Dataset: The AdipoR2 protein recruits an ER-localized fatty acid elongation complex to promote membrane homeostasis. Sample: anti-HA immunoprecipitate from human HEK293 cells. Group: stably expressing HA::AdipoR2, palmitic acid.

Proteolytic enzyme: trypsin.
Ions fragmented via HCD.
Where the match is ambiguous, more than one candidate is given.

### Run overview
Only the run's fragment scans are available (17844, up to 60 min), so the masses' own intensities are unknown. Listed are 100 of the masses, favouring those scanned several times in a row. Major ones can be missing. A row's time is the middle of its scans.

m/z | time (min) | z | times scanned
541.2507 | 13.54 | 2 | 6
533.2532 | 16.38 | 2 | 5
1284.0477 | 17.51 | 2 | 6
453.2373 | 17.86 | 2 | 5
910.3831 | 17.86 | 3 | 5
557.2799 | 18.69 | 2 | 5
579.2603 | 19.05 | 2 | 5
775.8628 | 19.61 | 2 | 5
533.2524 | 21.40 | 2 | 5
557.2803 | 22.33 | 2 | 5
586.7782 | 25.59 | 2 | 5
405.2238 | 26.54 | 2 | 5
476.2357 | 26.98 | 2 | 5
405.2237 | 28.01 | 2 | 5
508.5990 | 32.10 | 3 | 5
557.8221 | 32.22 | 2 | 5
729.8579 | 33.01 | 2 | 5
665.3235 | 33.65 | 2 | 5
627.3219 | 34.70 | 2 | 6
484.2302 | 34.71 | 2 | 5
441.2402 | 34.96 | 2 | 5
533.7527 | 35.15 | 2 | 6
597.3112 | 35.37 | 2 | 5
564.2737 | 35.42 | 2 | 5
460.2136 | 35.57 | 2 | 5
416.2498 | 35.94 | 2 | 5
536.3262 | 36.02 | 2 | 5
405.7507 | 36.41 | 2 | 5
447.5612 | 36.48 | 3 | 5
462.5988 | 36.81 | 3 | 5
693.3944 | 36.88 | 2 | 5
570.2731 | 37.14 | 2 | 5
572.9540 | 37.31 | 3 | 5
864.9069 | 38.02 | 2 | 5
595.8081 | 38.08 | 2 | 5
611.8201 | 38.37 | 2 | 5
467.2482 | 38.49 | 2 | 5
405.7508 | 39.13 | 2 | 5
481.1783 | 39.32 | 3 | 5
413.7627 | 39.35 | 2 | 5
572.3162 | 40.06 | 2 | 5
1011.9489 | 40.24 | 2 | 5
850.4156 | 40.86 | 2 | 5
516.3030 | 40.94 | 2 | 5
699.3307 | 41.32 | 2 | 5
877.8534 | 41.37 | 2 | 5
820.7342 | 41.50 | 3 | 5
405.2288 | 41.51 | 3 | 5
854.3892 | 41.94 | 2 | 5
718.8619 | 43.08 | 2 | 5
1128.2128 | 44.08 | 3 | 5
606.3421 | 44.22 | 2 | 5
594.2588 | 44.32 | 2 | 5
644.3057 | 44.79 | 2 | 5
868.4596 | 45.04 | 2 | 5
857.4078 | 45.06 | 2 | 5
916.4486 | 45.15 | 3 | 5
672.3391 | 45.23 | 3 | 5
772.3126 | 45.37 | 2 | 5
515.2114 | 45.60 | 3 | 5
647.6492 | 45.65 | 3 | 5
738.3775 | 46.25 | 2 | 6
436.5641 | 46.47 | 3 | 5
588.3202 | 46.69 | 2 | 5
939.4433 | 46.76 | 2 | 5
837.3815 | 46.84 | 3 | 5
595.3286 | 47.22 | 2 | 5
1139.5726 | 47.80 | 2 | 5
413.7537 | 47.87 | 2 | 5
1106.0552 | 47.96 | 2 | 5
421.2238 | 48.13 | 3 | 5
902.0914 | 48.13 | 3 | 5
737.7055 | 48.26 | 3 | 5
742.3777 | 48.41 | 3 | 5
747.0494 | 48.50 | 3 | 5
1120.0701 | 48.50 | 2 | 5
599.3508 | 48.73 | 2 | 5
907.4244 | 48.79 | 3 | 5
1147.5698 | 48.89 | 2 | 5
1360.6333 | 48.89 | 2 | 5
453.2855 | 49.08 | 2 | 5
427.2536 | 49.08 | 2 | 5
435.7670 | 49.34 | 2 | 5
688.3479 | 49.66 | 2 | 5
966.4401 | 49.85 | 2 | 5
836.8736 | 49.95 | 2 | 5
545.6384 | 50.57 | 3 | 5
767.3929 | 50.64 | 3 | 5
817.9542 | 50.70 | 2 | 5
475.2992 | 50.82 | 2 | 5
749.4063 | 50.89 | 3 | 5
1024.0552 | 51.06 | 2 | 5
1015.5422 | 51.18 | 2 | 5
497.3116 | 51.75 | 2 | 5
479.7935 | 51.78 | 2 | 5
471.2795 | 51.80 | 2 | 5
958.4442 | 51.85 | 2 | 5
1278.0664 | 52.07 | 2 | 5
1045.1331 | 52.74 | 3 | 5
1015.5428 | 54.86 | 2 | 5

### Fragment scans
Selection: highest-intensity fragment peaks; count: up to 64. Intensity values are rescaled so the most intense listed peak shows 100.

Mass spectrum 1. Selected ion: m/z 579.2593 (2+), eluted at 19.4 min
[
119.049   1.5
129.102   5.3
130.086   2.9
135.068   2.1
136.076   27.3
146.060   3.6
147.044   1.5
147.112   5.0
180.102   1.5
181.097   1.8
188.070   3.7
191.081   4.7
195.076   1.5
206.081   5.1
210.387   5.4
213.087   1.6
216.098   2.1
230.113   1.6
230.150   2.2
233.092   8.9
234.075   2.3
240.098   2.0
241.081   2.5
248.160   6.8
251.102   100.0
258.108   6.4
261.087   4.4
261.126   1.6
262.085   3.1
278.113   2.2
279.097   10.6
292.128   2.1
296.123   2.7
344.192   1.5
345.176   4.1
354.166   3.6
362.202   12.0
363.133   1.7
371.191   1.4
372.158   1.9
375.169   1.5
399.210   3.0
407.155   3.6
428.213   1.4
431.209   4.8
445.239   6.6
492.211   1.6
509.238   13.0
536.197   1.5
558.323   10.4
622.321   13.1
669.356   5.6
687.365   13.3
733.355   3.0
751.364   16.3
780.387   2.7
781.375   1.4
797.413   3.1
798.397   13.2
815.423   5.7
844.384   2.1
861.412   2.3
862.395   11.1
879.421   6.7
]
Leading candidate: DYQELM(ox)NTK (firm)
From: Keratin, type II cytoskeletal 1 (KRT1, P04264) (or a close relative), a common contaminant
Annotation: a2 = 251.102, immonium Y = 136.076, y6 = 751.364, y6-CH4SO = 687.365, y5 = 622.321, y4 = 509.238, y3 = 362.202, y7-NH3 = 862.395, b2 = 279.097, y5-CH4SO = 558.323, y2 = 248.160, y7 = 879.421, y4-CH4SO = 445.239, int QE = 258.108, y7-CH4SO = 815.423, y1-H2O = 129.102, y1 = 147.112, y7-H2O(2+) = 431.209, b2-H2O = 261.087, y3-NH3 = 345.176, b3 = 407.155, int M(ox)N = 262.085, y6-H2O = 733.355, y1-NH3 = 130.086, y7-H2O = 861.412, y2-H2O = 230.150, int YQ = 292.128, int NT = 216.098, int QE-H2O = 240.098, int M(ox)NT = 363.133, y4-NH3 = 492.211, int LM(ox) = 261.126, int QE-CO = 230.113, y3-H2O = 344.192, int LM(ox)N = 375.169, b4 = 536.197, int QEL = 371.191

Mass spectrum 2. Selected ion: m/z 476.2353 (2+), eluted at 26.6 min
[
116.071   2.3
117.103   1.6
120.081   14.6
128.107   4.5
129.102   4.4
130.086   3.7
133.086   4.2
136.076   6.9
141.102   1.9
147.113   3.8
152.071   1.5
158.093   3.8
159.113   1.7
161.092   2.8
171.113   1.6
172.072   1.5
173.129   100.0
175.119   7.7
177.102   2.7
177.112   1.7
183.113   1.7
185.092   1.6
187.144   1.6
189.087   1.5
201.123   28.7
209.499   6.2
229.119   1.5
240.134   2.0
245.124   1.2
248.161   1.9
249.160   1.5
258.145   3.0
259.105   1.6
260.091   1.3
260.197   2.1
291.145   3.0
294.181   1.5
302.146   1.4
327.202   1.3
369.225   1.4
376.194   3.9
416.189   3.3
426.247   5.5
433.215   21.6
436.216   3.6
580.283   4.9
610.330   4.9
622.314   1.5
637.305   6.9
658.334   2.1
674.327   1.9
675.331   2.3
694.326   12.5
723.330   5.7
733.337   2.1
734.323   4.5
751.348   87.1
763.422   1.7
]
Leading candidate: SLGGGFGGGSR (firm)
From: Keratin, type I cytoskeletal 9 (KRT9, P35527) (or a close relative), a common contaminant
Annotation: a2 = 173.129, y9 = 751.348, b2 = 201.123, y5 = 433.215, immonium F = 120.081, y8 = 694.326, y1 = 175.119, y7 = 637.305, y6 = 580.283, y9-NH3 = 734.323, y4 = 376.194, y1-NH3 = 158.093, y5-NH3 = 416.189, b3 = 258.145, y9-H2O = 733.337, b3-H2O = 240.134, b2-H2O = 183.113, int LG = 171.113, int GGGS = 259.105, int GGG = 172.072, y3-NH3 = 302.146, y2-NH3 = 245.124

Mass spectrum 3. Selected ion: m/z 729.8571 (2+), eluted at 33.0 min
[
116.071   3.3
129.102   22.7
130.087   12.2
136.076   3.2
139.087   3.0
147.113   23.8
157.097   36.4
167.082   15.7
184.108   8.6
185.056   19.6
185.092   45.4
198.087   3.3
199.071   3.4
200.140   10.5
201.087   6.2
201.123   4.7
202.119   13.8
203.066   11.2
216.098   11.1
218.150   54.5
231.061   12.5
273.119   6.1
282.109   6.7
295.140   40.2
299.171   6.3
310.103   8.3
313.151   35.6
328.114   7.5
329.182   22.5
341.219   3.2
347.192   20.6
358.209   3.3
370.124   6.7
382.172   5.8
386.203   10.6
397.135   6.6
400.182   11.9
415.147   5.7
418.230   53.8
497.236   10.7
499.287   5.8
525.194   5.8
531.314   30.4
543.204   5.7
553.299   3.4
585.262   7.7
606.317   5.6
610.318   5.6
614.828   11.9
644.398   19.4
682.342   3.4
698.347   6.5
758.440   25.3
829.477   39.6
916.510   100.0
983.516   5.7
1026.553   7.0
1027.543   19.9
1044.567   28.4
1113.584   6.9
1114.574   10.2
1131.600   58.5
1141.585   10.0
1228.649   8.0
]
Leading candidate: DDPSQSANLLAEAK (firm)
From: Immunoglobulin G-binding protein A (spa, P38507, Staphylococcus aureus), a common contaminant
Annotation: y9 = 916.510, y11 = 1131.600, y2 = 218.150, y4 = 418.230, int PS = 185.092, int PSQ-H2O = 295.140, y8 = 829.477, int PS-CO = 157.097, int PSQ = 313.151, y5 = 531.314, y10 = 1044.567, y7 = 758.440, y1 = 147.113, y1-H2O = 129.102, y3-H2O = 329.182, y3 = 347.192, y10-NH3 = 1027.543, y6 = 644.398, int PS-H2O = 167.082, b2 = 231.061, y1-NH3 = 130.087, int PSQS = 400.182, y12(2+) = 614.828, a2 = 203.066, int SQ = 216.098, int SANL = 386.203, y2-H2O = 200.140, y11-NH3 = 1114.574, b3-H2O = 310.103, y12 = 1228.649, int PSQSAN = 585.262, b3 = 328.114, y10-H2O = 1026.553, y11-H2O = 1113.584, b4-H2O = 397.135, int ANL = 299.171, int AE = 201.087, int SAN = 273.119, b5-H2O = 525.194, b5 = 543.204, b4 = 415.147, y12-NH3(2+) = 606.317, y2-NH3 = 201.123, int SQ-H2O = 198.087, int NLL = 341.219

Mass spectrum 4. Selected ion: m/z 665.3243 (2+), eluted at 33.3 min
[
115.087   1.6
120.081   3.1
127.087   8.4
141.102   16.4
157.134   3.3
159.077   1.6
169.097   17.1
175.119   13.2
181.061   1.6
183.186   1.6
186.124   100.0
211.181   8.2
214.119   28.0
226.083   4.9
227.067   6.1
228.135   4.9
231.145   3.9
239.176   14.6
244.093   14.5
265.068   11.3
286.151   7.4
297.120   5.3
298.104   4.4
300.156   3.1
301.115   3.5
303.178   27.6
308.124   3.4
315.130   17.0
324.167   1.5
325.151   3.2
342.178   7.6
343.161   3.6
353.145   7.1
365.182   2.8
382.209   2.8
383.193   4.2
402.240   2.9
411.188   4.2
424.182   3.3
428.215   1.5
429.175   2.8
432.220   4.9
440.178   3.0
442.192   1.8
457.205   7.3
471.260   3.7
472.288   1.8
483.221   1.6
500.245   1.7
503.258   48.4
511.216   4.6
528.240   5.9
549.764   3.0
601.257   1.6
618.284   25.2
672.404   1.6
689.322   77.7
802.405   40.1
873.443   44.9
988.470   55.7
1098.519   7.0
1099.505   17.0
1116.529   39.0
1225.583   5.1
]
Leading candidate: NVQDAIADAEQR (firm)
From: Keratin, type II cytoskeletal 2 epidermal (KRT2, P35908) (or a close relative), a common contaminant
Annotation: a2 = 186.124, y6 = 689.322, y9 = 988.470, y4 = 503.258, y8 = 873.443, y7 = 802.405, y10 = 1116.529, b2 = 214.119, y2 = 303.178, y5 = 618.284, int QDA = 315.130, y10-NH3 = 1099.505, int QD = 244.093, y1 = 175.119, b3 = 342.178, y2-NH3 = 286.151, b4 = 457.205, y10-H2O = 1098.519, b5 = 528.240, y3 = 432.220, int VQ = 228.135, b5-NH3 = 511.216, int VQD = 343.161, b3-NH3 = 325.151, int DAI = 300.156, b4-NH3 = 440.178, y10-H2O(2+) = 549.764, a5 = 500.245, y5-NH3 = 601.257, y8-H2O(2+) = 428.215, b3-H2O = 324.167

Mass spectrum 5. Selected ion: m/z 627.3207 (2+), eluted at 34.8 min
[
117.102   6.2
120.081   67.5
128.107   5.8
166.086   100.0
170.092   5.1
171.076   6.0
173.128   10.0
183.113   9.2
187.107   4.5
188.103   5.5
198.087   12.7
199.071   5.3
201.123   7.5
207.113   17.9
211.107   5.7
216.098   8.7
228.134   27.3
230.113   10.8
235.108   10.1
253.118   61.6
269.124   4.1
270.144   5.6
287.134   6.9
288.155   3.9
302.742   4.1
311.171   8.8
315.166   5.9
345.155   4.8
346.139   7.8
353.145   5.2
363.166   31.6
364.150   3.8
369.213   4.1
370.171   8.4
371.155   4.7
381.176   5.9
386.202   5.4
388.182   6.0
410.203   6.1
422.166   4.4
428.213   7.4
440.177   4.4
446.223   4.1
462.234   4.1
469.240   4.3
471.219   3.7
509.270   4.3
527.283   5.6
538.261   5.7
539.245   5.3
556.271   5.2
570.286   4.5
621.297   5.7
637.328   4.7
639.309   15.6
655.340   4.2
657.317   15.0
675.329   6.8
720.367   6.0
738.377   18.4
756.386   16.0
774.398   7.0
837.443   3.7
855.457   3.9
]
Leading candidate: VTQGTTSVVQSF (firm)
Annotation: y1 = 166.086, immonium F = 120.081, y2 = 253.118, y3-H2O = 363.166, int VQ = 228.134, b8-H2O = 756.386, b7-H2O = 657.317, int QS-H2O = 198.087, int TQ = 230.113, y2-H2O = 235.108, a2 = 173.128, b2-H2O = 183.113, b3-H2O = 311.171, int QS = 216.098, b2 = 201.123, b8 = 774.398, int TQG = 287.134, b7 = 675.329, int TQGT = 388.182, int VQS = 315.166, y3 = 381.176, int TSV-H2O = 270.144, int QS-CO = 188.103, b4 = 386.202, b6-H2O = 570.286, int SV = 187.107, b5-H2O = 469.240, y4-H2O = 462.234, int TQG-H2O = 269.124, b9-H2O = 855.457, int TSV = 288.155, y3-NH3 = 364.150

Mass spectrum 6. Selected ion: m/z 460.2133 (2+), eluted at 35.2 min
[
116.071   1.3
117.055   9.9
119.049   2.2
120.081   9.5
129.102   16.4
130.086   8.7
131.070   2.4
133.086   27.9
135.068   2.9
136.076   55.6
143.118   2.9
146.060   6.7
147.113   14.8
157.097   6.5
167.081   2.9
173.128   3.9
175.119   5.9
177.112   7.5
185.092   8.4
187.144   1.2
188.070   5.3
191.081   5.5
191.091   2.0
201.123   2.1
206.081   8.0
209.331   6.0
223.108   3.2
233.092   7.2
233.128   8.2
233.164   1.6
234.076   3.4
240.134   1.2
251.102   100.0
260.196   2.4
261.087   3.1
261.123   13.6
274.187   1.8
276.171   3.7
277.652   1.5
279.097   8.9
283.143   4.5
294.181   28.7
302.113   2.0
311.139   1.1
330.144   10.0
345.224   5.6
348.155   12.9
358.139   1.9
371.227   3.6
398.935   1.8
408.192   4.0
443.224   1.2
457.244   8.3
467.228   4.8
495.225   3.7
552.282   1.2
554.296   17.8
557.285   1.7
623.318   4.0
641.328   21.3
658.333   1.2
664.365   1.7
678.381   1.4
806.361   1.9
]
Leading candidate: DYSPYFK (firm)
From: Keratin, type I cytoskeletal 14 (KRT14, P02533) (or a close relative), a common contaminant
Annotation: a2 = 251.102, immonium Y = 136.076, y2 = 294.181, y5 = 641.328, y4 = 554.296, y1-H2O = 129.102, y1 = 147.113, int PY = 261.123, int YSP = 348.155, int YSP-H2O = 330.144, immonium F = 120.081, b2 = 279.097, y1-NH3 = 130.086, int SP = 185.092, y3 = 457.244, int PY-CO = 233.128, int SP-CO = 157.097, int YF-CO = 283.143, int PYF = 408.192, y5-H2O = 623.318, int SPYF = 495.225, y2-H2O = 276.171, b2-H2O = 261.087, int SP-H2O = 167.081, y4(2+) = 277.652, int YF = 311.139

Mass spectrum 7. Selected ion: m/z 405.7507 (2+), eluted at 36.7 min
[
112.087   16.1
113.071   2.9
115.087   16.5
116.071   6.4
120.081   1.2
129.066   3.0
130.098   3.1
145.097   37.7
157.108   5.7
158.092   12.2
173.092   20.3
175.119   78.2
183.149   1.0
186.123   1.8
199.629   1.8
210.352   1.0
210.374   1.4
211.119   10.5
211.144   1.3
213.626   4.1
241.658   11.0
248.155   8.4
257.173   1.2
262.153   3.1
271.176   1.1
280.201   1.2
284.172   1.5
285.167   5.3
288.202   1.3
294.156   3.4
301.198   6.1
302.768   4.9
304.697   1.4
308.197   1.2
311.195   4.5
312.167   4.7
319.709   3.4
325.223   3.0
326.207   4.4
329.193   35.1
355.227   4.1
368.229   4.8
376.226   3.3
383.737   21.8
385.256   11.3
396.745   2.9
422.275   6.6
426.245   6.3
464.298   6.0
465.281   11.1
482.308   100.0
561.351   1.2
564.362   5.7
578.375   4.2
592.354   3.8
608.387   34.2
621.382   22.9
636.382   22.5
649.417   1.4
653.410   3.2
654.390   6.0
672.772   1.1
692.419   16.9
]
Leading candidate: TARPPLR (firm)
Annotation: y4 = 482.308, y1 = 175.119, a2 = 145.097, b3 = 329.193, a6 = 608.387, y5-NH3 = 621.382, b6 = 636.382, b2 = 173.092, y6-NH3 = 692.419, immonium R-NH3 = 112.087, y1-NH3 = 158.092, y3 = 385.256, y4-NH3 = 465.281, y4(2+) = 241.658, b4 = 426.245, a3 = 301.198, y4-H2O = 464.298, y1-H2O = 157.108, y3-NH3 = 368.229, b3-NH3 = 312.167, y5-NH3(2+) = 311.195, y6(2+) = 355.227, b4(2+) = 213.626, y5(2+) = 319.709, b5(2+) = 262.153, precursor-H2O(2+) = 396.745, int PL = 211.144, y2 = 288.202, int PPL = 308.197, y2-NH3 = 271.176, int PL-CO = 183.149

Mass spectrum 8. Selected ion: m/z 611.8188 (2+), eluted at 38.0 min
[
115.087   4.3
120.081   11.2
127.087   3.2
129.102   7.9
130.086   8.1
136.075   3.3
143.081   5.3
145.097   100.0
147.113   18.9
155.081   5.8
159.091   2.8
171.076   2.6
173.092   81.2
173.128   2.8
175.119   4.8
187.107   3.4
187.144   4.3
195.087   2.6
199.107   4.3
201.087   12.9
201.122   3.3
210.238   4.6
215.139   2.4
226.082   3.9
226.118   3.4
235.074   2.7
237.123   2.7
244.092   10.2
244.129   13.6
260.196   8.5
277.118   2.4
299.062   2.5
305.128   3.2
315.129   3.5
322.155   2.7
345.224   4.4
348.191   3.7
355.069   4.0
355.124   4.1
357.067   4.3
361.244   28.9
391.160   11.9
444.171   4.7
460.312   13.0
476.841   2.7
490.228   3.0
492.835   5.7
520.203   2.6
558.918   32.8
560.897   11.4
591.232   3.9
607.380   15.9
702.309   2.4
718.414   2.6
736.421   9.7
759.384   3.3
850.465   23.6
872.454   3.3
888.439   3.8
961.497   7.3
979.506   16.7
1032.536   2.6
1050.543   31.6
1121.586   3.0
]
Leading candidate: TAAENEFVTLK (firm)
From: Keratin, type II cytoskeletal 6A (KRT6A, P02538) (or a close relative), a common contaminant
Annotation: a2 = 145.097, b2 = 173.092, y9 = 1050.543, y3 = 361.244, y7 = 850.465, y1 = 147.113, y8 = 979.506, y5 = 607.380, b3 = 244.129, y4 = 460.312, int AE = 201.087, int NEF = 391.160, immonium F = 120.081, int EN = 244.092, y6 = 736.421, y2 = 260.196, y1-NH3 = 130.086, y1-H2O = 129.102, y8-H2O = 961.497, b2-H2O = 155.081, int AA = 143.081, int AENE = 444.171, int AA-CO = 115.087, int TL-CO = 187.144, int EN-H2O = 226.082, int FVT = 348.191, int AEN = 315.129, b3-H2O = 226.118, int VT = 201.122, y10 = 1121.586, int NEFV = 490.228, int VT-CO = 173.128, y9-H2O = 1032.536, int ENEF = 520.203, y6-H2O = 718.414, int TL = 215.139, int EF = 277.118

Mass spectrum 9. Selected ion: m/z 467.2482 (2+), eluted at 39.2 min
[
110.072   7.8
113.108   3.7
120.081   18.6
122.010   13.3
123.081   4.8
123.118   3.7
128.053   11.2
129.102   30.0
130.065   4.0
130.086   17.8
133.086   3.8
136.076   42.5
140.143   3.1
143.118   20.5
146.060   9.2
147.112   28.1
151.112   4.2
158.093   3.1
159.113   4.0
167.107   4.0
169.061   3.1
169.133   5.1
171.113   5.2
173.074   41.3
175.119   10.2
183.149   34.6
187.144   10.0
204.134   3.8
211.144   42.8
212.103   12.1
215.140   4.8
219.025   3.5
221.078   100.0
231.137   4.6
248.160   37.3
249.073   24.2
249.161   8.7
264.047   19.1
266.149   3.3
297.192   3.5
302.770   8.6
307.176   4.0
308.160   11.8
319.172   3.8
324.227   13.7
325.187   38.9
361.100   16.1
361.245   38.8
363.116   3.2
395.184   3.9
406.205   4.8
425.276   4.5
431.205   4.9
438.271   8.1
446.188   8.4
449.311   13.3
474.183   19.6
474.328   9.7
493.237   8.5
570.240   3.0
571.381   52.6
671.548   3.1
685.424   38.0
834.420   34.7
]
Leading candidate: VC(mmts)NPIITK (firm)
From: Heat shock cognate 71 kDa protein (HSPA8, P11142)
Annotation: a2 = 221.078, y5 = 571.381, int PI = 211.144, int NPI = 325.187, y3 = 361.245, y6 = 685.424, y2 = 248.160, y7 = 834.420, int PI-CO = 183.149, y1-H2O = 129.102, y1 = 147.112, b2 = 249.073, int C(mmts)NPI = 474.183, int C(mmts)N = 264.047, y1-NH3 = 130.086, int C(mmts)NP = 361.100, int PII = 324.227, int NP = 212.103, int IT-CO = 187.144, y4 = 474.328, int NPII = 438.271, int IT = 215.140, y2-NH3 = 231.137, int PIIT = 425.276, b3 = 363.116

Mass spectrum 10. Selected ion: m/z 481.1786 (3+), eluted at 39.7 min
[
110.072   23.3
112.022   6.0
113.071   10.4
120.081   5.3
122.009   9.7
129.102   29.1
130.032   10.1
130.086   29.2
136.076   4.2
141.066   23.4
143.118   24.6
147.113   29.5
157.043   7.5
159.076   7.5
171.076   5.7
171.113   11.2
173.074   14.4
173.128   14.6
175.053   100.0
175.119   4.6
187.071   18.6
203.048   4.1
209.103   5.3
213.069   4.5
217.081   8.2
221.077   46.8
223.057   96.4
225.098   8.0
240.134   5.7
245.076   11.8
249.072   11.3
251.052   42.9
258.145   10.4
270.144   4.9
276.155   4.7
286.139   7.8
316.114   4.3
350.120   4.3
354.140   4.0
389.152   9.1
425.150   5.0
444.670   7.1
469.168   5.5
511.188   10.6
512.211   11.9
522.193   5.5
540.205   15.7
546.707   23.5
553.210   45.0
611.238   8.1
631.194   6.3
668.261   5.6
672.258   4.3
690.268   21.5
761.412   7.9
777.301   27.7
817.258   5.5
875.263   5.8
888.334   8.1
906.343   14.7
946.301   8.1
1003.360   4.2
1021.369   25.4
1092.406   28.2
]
Leading candidate: TC(mmts)VADESHAGC(mmts)EK (firm)
From: Albumin (ALB, P02769, Bos taurus), a common contaminant
Annotation: a2 = 223.057, int C(mmts)V-CO = 221.077, y5 = 553.210, b2 = 251.052, y1 = 147.113, y1-NH3 = 130.086, y1-H2O = 129.102, y10 = 1092.406, y7 = 777.301, y9 = 1021.369, int VA-CO = 143.118, y10(2+) = 546.707, immonium H = 110.072, y6 = 690.268, int AD = 187.071, y8 = 906.343, int DE = 245.076, int C(mmts)V = 249.072, int VA = 171.113, y9(2+) = 511.188, y2-H2O = 258.145, y7(2+) = 389.152, int ES = 217.081, y8-H2O = 888.334, int SH = 225.098, int VAD = 286.139, int AD-CO = 159.076, y8-H2O(2+) = 444.670, int DESH = 469.168, int HA = 209.103, y3 = 425.150, y2 = 276.155, b3 = 350.120, int ADE = 316.114, y6-H2O = 672.258, y9-H2O = 1003.360, int ESH = 354.140

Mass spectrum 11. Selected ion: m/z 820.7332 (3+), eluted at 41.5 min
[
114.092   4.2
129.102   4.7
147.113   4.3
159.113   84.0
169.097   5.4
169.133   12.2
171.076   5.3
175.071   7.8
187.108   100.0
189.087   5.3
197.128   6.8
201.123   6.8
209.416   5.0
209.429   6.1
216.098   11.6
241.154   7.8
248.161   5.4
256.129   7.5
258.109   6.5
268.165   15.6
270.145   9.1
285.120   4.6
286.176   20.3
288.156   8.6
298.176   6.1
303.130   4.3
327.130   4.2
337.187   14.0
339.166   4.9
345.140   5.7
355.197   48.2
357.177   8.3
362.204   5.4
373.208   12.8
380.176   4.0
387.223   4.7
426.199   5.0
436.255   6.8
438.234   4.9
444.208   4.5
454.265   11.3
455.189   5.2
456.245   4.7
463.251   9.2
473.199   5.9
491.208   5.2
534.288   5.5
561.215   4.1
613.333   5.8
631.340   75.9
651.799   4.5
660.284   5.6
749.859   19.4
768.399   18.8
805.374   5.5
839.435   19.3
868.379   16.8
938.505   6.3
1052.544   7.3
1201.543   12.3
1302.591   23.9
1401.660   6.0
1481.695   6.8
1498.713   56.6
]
Leading candidate: SVVSVTSSSQPVTC(mmts)NVAHPATNTK (firm)
Annotation: b2 = 187.108, a2 = 159.113, y6 = 631.340, y14 = 1498.713, b4-H2O = 355.197, y12 = 1302.591, b3 = 286.176, y14(2+) = 749.859, y8 = 839.435, y7 = 768.399, b3-H2O = 268.165, b4 = 373.208, y11 = 1201.543, int PV-CO = 169.133, int SQ = 216.098, b5-H2O = 454.265, y4 = 463.251, int PAT = 270.145, int SVT = 288.156, int SS = 175.071, y10 = 1052.544, int PV = 197.128, int VT = 201.123, y14-NH3 = 1481.695, y9 = 938.505, int PVT = 298.176, y13 = 1401.660, y6-H2O = 613.333, int PVTC(mmts)NV = 660.284, y5 = 534.288, y15-NH3(2+) = 805.374, y2 = 248.161, b2-H2O = 169.097, y3 = 362.204, int TS-H2O = 171.076, int TS = 189.087, y1-H2O = 129.102, int VSVT = 387.223, int SSQ-H2O = 285.120, y12(2+) = 651.799, y1 = 147.113, int SSQ = 303.130, int PVTC(mmts)N = 561.215

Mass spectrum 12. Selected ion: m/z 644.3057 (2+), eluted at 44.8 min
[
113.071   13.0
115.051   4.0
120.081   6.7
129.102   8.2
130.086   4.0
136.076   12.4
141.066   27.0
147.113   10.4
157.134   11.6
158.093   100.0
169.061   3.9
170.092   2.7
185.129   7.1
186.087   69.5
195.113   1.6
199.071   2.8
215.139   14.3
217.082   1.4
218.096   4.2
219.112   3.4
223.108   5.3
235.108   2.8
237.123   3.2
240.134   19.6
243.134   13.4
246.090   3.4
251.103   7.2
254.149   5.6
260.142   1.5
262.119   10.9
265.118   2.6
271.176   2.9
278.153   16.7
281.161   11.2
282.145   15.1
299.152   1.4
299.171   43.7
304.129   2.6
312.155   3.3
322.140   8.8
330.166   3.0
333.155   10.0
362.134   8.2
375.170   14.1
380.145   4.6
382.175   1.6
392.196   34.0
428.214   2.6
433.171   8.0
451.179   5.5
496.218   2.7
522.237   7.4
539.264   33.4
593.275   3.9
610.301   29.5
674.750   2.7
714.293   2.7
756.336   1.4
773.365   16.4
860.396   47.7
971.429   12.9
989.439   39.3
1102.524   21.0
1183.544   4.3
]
Leading candidate: NALESYAFNMK (firm)
From: Heat shock 70 kDa protein 1A (HSPA1A, P0DMV8) (or a close relative)
Annotation: a2 = 158.093, b2 = 186.087, y7 = 860.396, b3 = 299.171, y8 = 989.439, y3 = 392.196, y4 = 539.264, y5 = 610.301, y9 = 1102.524, y2 = 278.153, y6 = 773.365, b3-NH3 = 282.145, int LE-CO = 215.139, y3-NH3 = 375.170, int LE = 243.134, y8-H2O = 971.429, immonium Y = 136.076, int AL-CO = 157.134, b3-H2O = 281.161, int FN = 262.119, y1 = 147.113, int AFN = 333.155, int SYA = 322.140, y1-H2O = 129.102, int ESY-H2O = 362.134, y4-NH3 = 522.237, int SY = 251.103, int AL = 185.129, immonium F = 120.081, int ESYA = 451.179, int SY-CO = 223.108, int ESY = 380.145, int NM-CO = 218.096, y1-NH3 = 130.086, b2-NH3 = 169.061, y5-NH3 = 593.275, int AF = 219.112, int NM = 246.090, int LES-H2O = 312.155, int LES = 330.166, a3 = 271.176, int YA = 235.108, int ES-H2O = 199.071, int YAFN = 496.218, int SYA-H2O = 304.129, b4 = 428.214, int YAF = 382.175, y2-H2O = 260.142, y6-NH3 = 756.336, int ES = 217.082

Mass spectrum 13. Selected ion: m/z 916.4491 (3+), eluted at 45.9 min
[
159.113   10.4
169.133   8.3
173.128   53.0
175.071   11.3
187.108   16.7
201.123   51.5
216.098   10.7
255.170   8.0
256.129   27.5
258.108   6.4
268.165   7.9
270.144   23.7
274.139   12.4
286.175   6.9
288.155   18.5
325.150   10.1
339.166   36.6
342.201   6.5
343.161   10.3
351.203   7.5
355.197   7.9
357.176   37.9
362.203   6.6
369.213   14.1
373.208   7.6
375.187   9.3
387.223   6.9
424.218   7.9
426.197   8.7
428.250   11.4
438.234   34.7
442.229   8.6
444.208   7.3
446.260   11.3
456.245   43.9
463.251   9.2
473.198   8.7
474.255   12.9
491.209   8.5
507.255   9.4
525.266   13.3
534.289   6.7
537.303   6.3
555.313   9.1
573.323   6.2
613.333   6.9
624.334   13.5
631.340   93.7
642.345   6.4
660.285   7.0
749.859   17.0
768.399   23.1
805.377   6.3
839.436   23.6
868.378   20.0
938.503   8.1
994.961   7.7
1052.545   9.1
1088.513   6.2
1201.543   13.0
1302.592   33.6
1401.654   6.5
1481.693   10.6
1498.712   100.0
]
Compared with scan 11, the neutral mass is about 287.15 Da heavier. The peaks in common include scan 11's y8, y9, y10, y11, y12, y13, y14 and y14(2+). Moved by the same mass: that scan's b2 to 474.255 (b5 here), b3 to 573.323 (b6 here).
Leading candidate: SLSSVVSVTSSSQPVTC(mmts)NVAHPATNTK (firm)
Annotation: y14 = 1498.712, y6 = 631.340, a2 = 173.128, b2 = 201.123, b5-H2O = 456.245, b4-H2O = 357.176, y12 = 1302.592, int SSV-H2O = 256.129, b3-H2O = 270.144, y8 = 839.436, y7 = 768.399, b3 = 288.155, y14(2+) = 749.859, int SV = 187.108, y11 = 1201.543, b5 = 474.255, int SSV = 274.139, int SS = 175.071, a5 = 446.260, int SQ = 216.098, y14-NH3 = 1481.693, int SV-CO = 159.113, b4 = 375.187, y4 = 463.251, y10 = 1052.545, b6-H2O = 555.313, y9 = 938.503, int SVV-H2O = 268.165, y19(2+) = 994.961, int SSVV = 373.208, int PVTC(mmts)NV = 660.285, y6-H2O = 613.333, int SVV = 286.175, int LSSV = 387.223, y5 = 534.289, y3 = 362.203, y13 = 1401.654, b7-H2O = 642.345, y15-NH3(2+) = 805.377, b6 = 573.323

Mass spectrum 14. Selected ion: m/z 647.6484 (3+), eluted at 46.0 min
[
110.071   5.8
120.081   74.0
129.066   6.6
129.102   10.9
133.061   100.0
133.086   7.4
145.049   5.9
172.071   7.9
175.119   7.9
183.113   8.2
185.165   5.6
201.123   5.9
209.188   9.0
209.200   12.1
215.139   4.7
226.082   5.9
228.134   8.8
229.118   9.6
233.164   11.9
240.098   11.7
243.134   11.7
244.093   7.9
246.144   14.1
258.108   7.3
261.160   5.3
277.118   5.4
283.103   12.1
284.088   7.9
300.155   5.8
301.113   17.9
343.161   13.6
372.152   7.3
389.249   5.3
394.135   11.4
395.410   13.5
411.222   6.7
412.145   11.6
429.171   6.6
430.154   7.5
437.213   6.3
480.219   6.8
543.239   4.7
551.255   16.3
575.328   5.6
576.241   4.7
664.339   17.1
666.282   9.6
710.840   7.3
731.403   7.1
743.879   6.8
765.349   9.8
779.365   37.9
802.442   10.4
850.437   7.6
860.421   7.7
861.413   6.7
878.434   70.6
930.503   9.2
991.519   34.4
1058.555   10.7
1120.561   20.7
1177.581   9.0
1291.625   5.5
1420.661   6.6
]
Leading candidate: LGEHNIDVLEGNEQFIN (firm)
From: Trypsin (P00761, Sus scrofa), a common contaminant
Annotation: y1 = 133.061, immonium F = 120.081, b8 = 878.434, b7 = 779.365, b9 = 991.519, b10 = 1120.561, int EGN = 301.113, b6 = 664.339, b5 = 551.255, y2 = 246.144, int NID = 343.161, int EGN-H2O = 283.103, int FI-CO = 233.164, int EQ-H2O = 240.098, int LE = 243.134, y2-NH3 = 229.118, b11 = 1177.581, y2-H2O = 228.134, int NE = 244.093, int GN = 172.071, b8-H2O = 860.421, a8 = 850.437, int EGNE = 430.154, int NEQ = 372.152, b13(2+) = 710.840, int EQ = 258.108, int HNID = 480.219, b8-NH3 = 861.413, int GNEQ = 429.171, b13 = 1420.661, b4 = 437.213, int NE-H2O = 226.082, immonium H = 110.071, b3 = 300.155, b12 = 1291.625, int FI = 261.160, int LE-CO = 215.139

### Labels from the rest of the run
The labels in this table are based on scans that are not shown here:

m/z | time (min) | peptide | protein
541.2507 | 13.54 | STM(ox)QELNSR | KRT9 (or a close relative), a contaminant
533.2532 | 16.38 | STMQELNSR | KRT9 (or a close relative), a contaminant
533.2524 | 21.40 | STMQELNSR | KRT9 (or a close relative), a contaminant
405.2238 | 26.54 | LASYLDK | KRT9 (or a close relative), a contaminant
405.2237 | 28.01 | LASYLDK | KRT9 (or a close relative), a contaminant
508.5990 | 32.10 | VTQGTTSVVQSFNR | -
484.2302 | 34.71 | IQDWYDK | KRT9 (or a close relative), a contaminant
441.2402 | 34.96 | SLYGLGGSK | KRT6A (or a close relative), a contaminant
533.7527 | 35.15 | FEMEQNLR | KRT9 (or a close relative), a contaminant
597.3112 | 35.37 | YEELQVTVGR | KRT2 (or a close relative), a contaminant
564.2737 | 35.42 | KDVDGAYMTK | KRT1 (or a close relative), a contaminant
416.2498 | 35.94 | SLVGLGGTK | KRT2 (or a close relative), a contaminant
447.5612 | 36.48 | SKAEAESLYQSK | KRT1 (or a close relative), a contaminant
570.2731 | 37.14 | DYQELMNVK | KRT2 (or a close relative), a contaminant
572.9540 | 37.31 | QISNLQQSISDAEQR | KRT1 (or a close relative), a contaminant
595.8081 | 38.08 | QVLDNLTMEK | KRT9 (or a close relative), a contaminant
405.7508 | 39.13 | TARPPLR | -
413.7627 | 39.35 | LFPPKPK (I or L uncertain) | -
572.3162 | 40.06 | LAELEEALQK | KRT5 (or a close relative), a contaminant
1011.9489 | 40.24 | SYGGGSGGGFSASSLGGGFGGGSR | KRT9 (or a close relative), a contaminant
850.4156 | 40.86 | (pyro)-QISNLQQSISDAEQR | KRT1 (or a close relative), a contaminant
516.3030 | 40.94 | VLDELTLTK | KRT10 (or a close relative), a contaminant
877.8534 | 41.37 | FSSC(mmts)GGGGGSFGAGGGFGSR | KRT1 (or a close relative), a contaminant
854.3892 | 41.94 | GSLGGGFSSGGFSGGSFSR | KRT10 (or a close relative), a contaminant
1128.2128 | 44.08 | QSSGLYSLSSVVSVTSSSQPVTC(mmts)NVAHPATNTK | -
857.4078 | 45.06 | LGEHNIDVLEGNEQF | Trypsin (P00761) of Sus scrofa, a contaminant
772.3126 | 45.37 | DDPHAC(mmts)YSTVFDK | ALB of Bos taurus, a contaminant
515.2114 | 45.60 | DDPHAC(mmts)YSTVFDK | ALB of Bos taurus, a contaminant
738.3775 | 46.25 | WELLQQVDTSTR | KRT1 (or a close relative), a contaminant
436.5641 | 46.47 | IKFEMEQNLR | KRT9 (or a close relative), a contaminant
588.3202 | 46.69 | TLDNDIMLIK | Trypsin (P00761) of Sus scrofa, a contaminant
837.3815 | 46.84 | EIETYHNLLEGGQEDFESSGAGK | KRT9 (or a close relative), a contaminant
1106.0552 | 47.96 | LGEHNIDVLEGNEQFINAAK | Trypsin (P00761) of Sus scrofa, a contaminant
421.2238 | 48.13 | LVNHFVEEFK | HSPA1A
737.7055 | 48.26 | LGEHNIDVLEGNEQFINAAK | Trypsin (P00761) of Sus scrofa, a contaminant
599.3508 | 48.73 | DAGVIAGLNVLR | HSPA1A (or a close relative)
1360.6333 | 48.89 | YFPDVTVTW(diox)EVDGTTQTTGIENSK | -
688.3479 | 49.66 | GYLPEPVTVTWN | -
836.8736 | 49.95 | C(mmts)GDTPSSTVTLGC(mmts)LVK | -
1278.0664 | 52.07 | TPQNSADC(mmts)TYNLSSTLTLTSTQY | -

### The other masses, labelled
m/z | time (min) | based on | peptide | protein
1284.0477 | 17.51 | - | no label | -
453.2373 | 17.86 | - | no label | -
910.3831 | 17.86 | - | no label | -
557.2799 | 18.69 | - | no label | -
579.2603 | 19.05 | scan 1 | DYQELM(ox)NTK | KRT1 (or a close relative), a contaminant
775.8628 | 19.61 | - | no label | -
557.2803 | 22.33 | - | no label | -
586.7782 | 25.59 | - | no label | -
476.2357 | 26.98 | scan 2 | SLGGGFGGGSR | KRT9 (or a close relative), a contaminant
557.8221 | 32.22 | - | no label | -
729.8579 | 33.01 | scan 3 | DDPSQSANLLAEAK | spa of Staphylococcus aureus, a contaminant
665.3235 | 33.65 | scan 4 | NVQDAIADAEQR | KRT2 (or a close relative), a contaminant
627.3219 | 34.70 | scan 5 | VTQGTTSVVQSF | -
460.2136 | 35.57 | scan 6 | DYSPYFK | KRT14 (or a close relative), a contaminant
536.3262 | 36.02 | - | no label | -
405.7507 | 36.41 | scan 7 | TARPPLR | -
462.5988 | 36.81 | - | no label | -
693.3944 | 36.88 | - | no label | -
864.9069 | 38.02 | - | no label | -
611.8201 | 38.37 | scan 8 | TAAENEFVTLK | KRT6A (or a close relative), a contaminant
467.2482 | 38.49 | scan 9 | VC(mmts)NPIITK | HSPA8
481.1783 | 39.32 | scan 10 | TC(mmts)VADESHAGC(mmts)EK | ALB of Bos taurus, a contaminant
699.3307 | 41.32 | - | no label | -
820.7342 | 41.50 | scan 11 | SVVSVTSSSQPVTC(mmts)NVAHPATNTK | -
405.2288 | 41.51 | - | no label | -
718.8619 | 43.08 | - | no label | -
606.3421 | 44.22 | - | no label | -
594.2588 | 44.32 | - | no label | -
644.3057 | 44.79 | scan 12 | NALESYAFNMK | HSPA1A (or a close relative)
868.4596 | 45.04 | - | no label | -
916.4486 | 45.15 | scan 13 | SLSSVVSVTSSSQPVTC(mmts)NVAHPATNTK | -
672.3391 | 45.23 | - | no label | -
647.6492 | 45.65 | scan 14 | LGEHNIDVLEGNEQFIN | Trypsin (P00761) of Sus scrofa, a contaminant
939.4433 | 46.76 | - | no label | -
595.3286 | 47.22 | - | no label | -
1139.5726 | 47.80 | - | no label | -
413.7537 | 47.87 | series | likely a PEG-type polymer or detergent, one of a series 44.026 Da apart in neutral mass | -
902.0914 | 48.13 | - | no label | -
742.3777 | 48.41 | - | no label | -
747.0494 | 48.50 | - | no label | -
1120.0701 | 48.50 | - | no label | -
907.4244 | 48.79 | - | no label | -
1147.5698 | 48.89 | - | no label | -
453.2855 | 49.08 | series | likely a PEG-type polymer or detergent, one of a series 44.026 Da apart in neutral mass | -
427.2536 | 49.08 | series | likely a PEG-type polymer or detergent, one of a series 44.026 Da apart in neutral mass | -
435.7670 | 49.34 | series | likely a PEG-type polymer or detergent, one of a series 44.026 Da apart in neutral mass | -
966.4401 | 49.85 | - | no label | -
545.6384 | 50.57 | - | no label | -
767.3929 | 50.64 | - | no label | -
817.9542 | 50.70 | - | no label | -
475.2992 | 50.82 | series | likely a PEG-type polymer or detergent, one of a series 44.026 Da apart in neutral mass | -
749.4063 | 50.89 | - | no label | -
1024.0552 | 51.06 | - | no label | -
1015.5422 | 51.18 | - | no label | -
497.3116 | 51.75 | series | likely a PEG-type polymer or detergent, one of a series 44.026 Da apart in neutral mass | -
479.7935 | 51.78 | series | likely a PEG-type polymer or detergent, one of a series 44.026 Da apart in neutral mass | -
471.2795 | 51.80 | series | likely a PEG-type polymer or detergent, one of a series 44.026 Da apart in neutral mass | -
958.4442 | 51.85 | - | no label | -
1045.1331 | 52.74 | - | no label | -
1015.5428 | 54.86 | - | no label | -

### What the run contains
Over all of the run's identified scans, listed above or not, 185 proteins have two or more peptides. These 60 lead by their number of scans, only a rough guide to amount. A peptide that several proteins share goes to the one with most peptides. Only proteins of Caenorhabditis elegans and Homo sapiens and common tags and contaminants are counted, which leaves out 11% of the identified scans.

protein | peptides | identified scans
Keratin, type II cytoskeletal 1 (KRT1, P04264), a common contaminant | 94 | 647
Keratin, type I cytoskeletal 9 (KRT9, P35527), a common contaminant | 87 | 494
Keratin, type I cytoskeletal 10 (KRT10, P13645), a common contaminant | 61 | 438
Keratin, type II cytoskeletal 2 epidermal (KRT2, P35908), a common contaminant | 55 | 284
Trypsin (P00761, Sus scrofa), a common contaminant | 32 | 268
Heat shock 70 kDa protein 1A (HSPA1A, P0DMV8) | 44 | 213
Immunoglobulin G-binding protein A (spa, P38507, Staphylococcus aureus), a common contaminant | 39 | 194
Keratin, type I cytoskeletal 14 (KRT14, P02533), a common contaminant | 35 | 166
Albumin (ALB, P02769, Bos taurus), a common contaminant | 41 | 161
Keratin, type II cytoskeletal 5 (KRT5, P13647), a common contaminant | 35 | 145
Stress-70 protein, mitochondrial (HSPA9, P38646) | 35 | 108
Heat shock cognate 71 kDa protein (HSPA8, P11142) | 28 | 105
Desmoplakin (DSP, P15924) | 77 | 92
Keratin, type II cytoskeletal 6A (KRT6A, P02538), a common contaminant | 25 | 90
Keratin, type I cytoskeletal 16 (KRT16, P08779), a common contaminant | 21 | 74
Breast cancer anti-estrogen resistance protein 1 (BCAR1, P56945) | 30 | 66
Albumin (ALB, P02768) | 26 | 66
Endoplasmic reticulum chaperone BiP (HSPA5, P11021) | 26 | 61
Myosin-7 (MYH7, P12883) | 42 | 48
Keratin, type II cytoskeletal 1b (KRT77, Q7Z794), a common contaminant | 21 | 43
Keratin, type I cytoskeletal 17 (KRT17, Q04695), a common contaminant | 16 | 38
Protein S100-A9 (S100A9, P06702) | 8 | 38
Desmoglein-1 (DSG1, Q02413), a common contaminant | 22 | 34
Hornerin (HRNR, Q86YZ3), a common contaminant | 18 | 34
Junction plakoglobin (JUP, P14923) | 20 | 31
Filaggrin-2 (FLG2, Q5D862), a common contaminant | 18 | 27
Actin, cytoplasmic 2 (ACTG1, P63261) | 11 | 27
Keratin, type II cytoskeletal 78 (KRT78, Q8N1N4), a common contaminant | 13 | 21
Protein-glutamine gamma-glutamyltransferase E (TGM3, Q08188) | 14 | 19
Cullin-5 (CUL5, Q93034) | 15 | 16
Serpin B12 (SERPINB12, Q96P63) | 8 | 16
Protein S100-A8 (S100A8, P05109) | 4 | 15
Annexin A2 (ANXA2, P07355) | 12 | 14
Glyceraldehyde-3-phosphate dehydrogenase (GAPDH, P04406) | 11 | 14
Serpin B3 (SERPINB3, P29508) | 9 | 14
Four and a half LIM domains protein 2 (FHL2, Q14192) | 8 | 14
Zinc-alpha-2-glycoprotein (AZGP1, P25311) | 10 | 13
Keratin, type II cytoskeletal 80 (KRT80, Q6KB66), a common contaminant | 11 | 11
Alpha-enolase (ENO1, P06733) | 10 | 11
Arginase-1 (ARG1, P05089) | 9 | 11
Peroxiredoxin-1 (PRDX1, Q06830) | 7 | 11
Ubiquitin-ribosomal protein eL40 fusion protein (UBA52, P62987) (or a close relative) | 4 | 11
Prolactin-inducible protein (PIP, P12273) | 6 | 10
Desmocollin-1 (DSC1, Q08554), a common contaminant | 6 | 10
Protein S100-A7 (S100A7, P31151) | 6 | 10
Tubulin alpha-1B chain (TUBA1B, P68363) (or a close relative) | 6 | 10
Keratin, type II cytoskeletal 6C (KRT6C, P48668) (or a close relative), a common contaminant | 2 | 10
Catalase (CAT, P04040) | 8 | 9
Triosephosphate isomerase (TPI1, P60174) | 7 | 9
Protein-L-isoaspartate O-methyltransferase domain-containing protein 2 (PCMTD2, Q9NV79) | 6 | 9
Caspase-14 (CASP14, P31944), a common contaminant | 6 | 9
Immunoglobulin lambda-1 light chain (P0DOX8) (or a close relative) | 4 | 9
Tropomyosin alpha-1 chain (TPM1, P09493) | 8 | 8
Protein-glutamine gamma-glutamyltransferase K (TGM1, P22735) | 8 | 8
14-3-3 protein sigma (SFN, P31947) | 7 | 8
Cathepsin D (CTSD, P07339) | 7 | 8
Filaggrin (FLG, P20930), a common contaminant | 7 | 8
Fatty acid-binding protein 5 (FABP5, Q01469) | 6 | 8
Protein-L-isoaspartate(D-aspartate) O-methyltransferase (PCMT1, P22061) | 5 | 8
Plakophilin-1 (PKP1, Q13835) | 7 | 7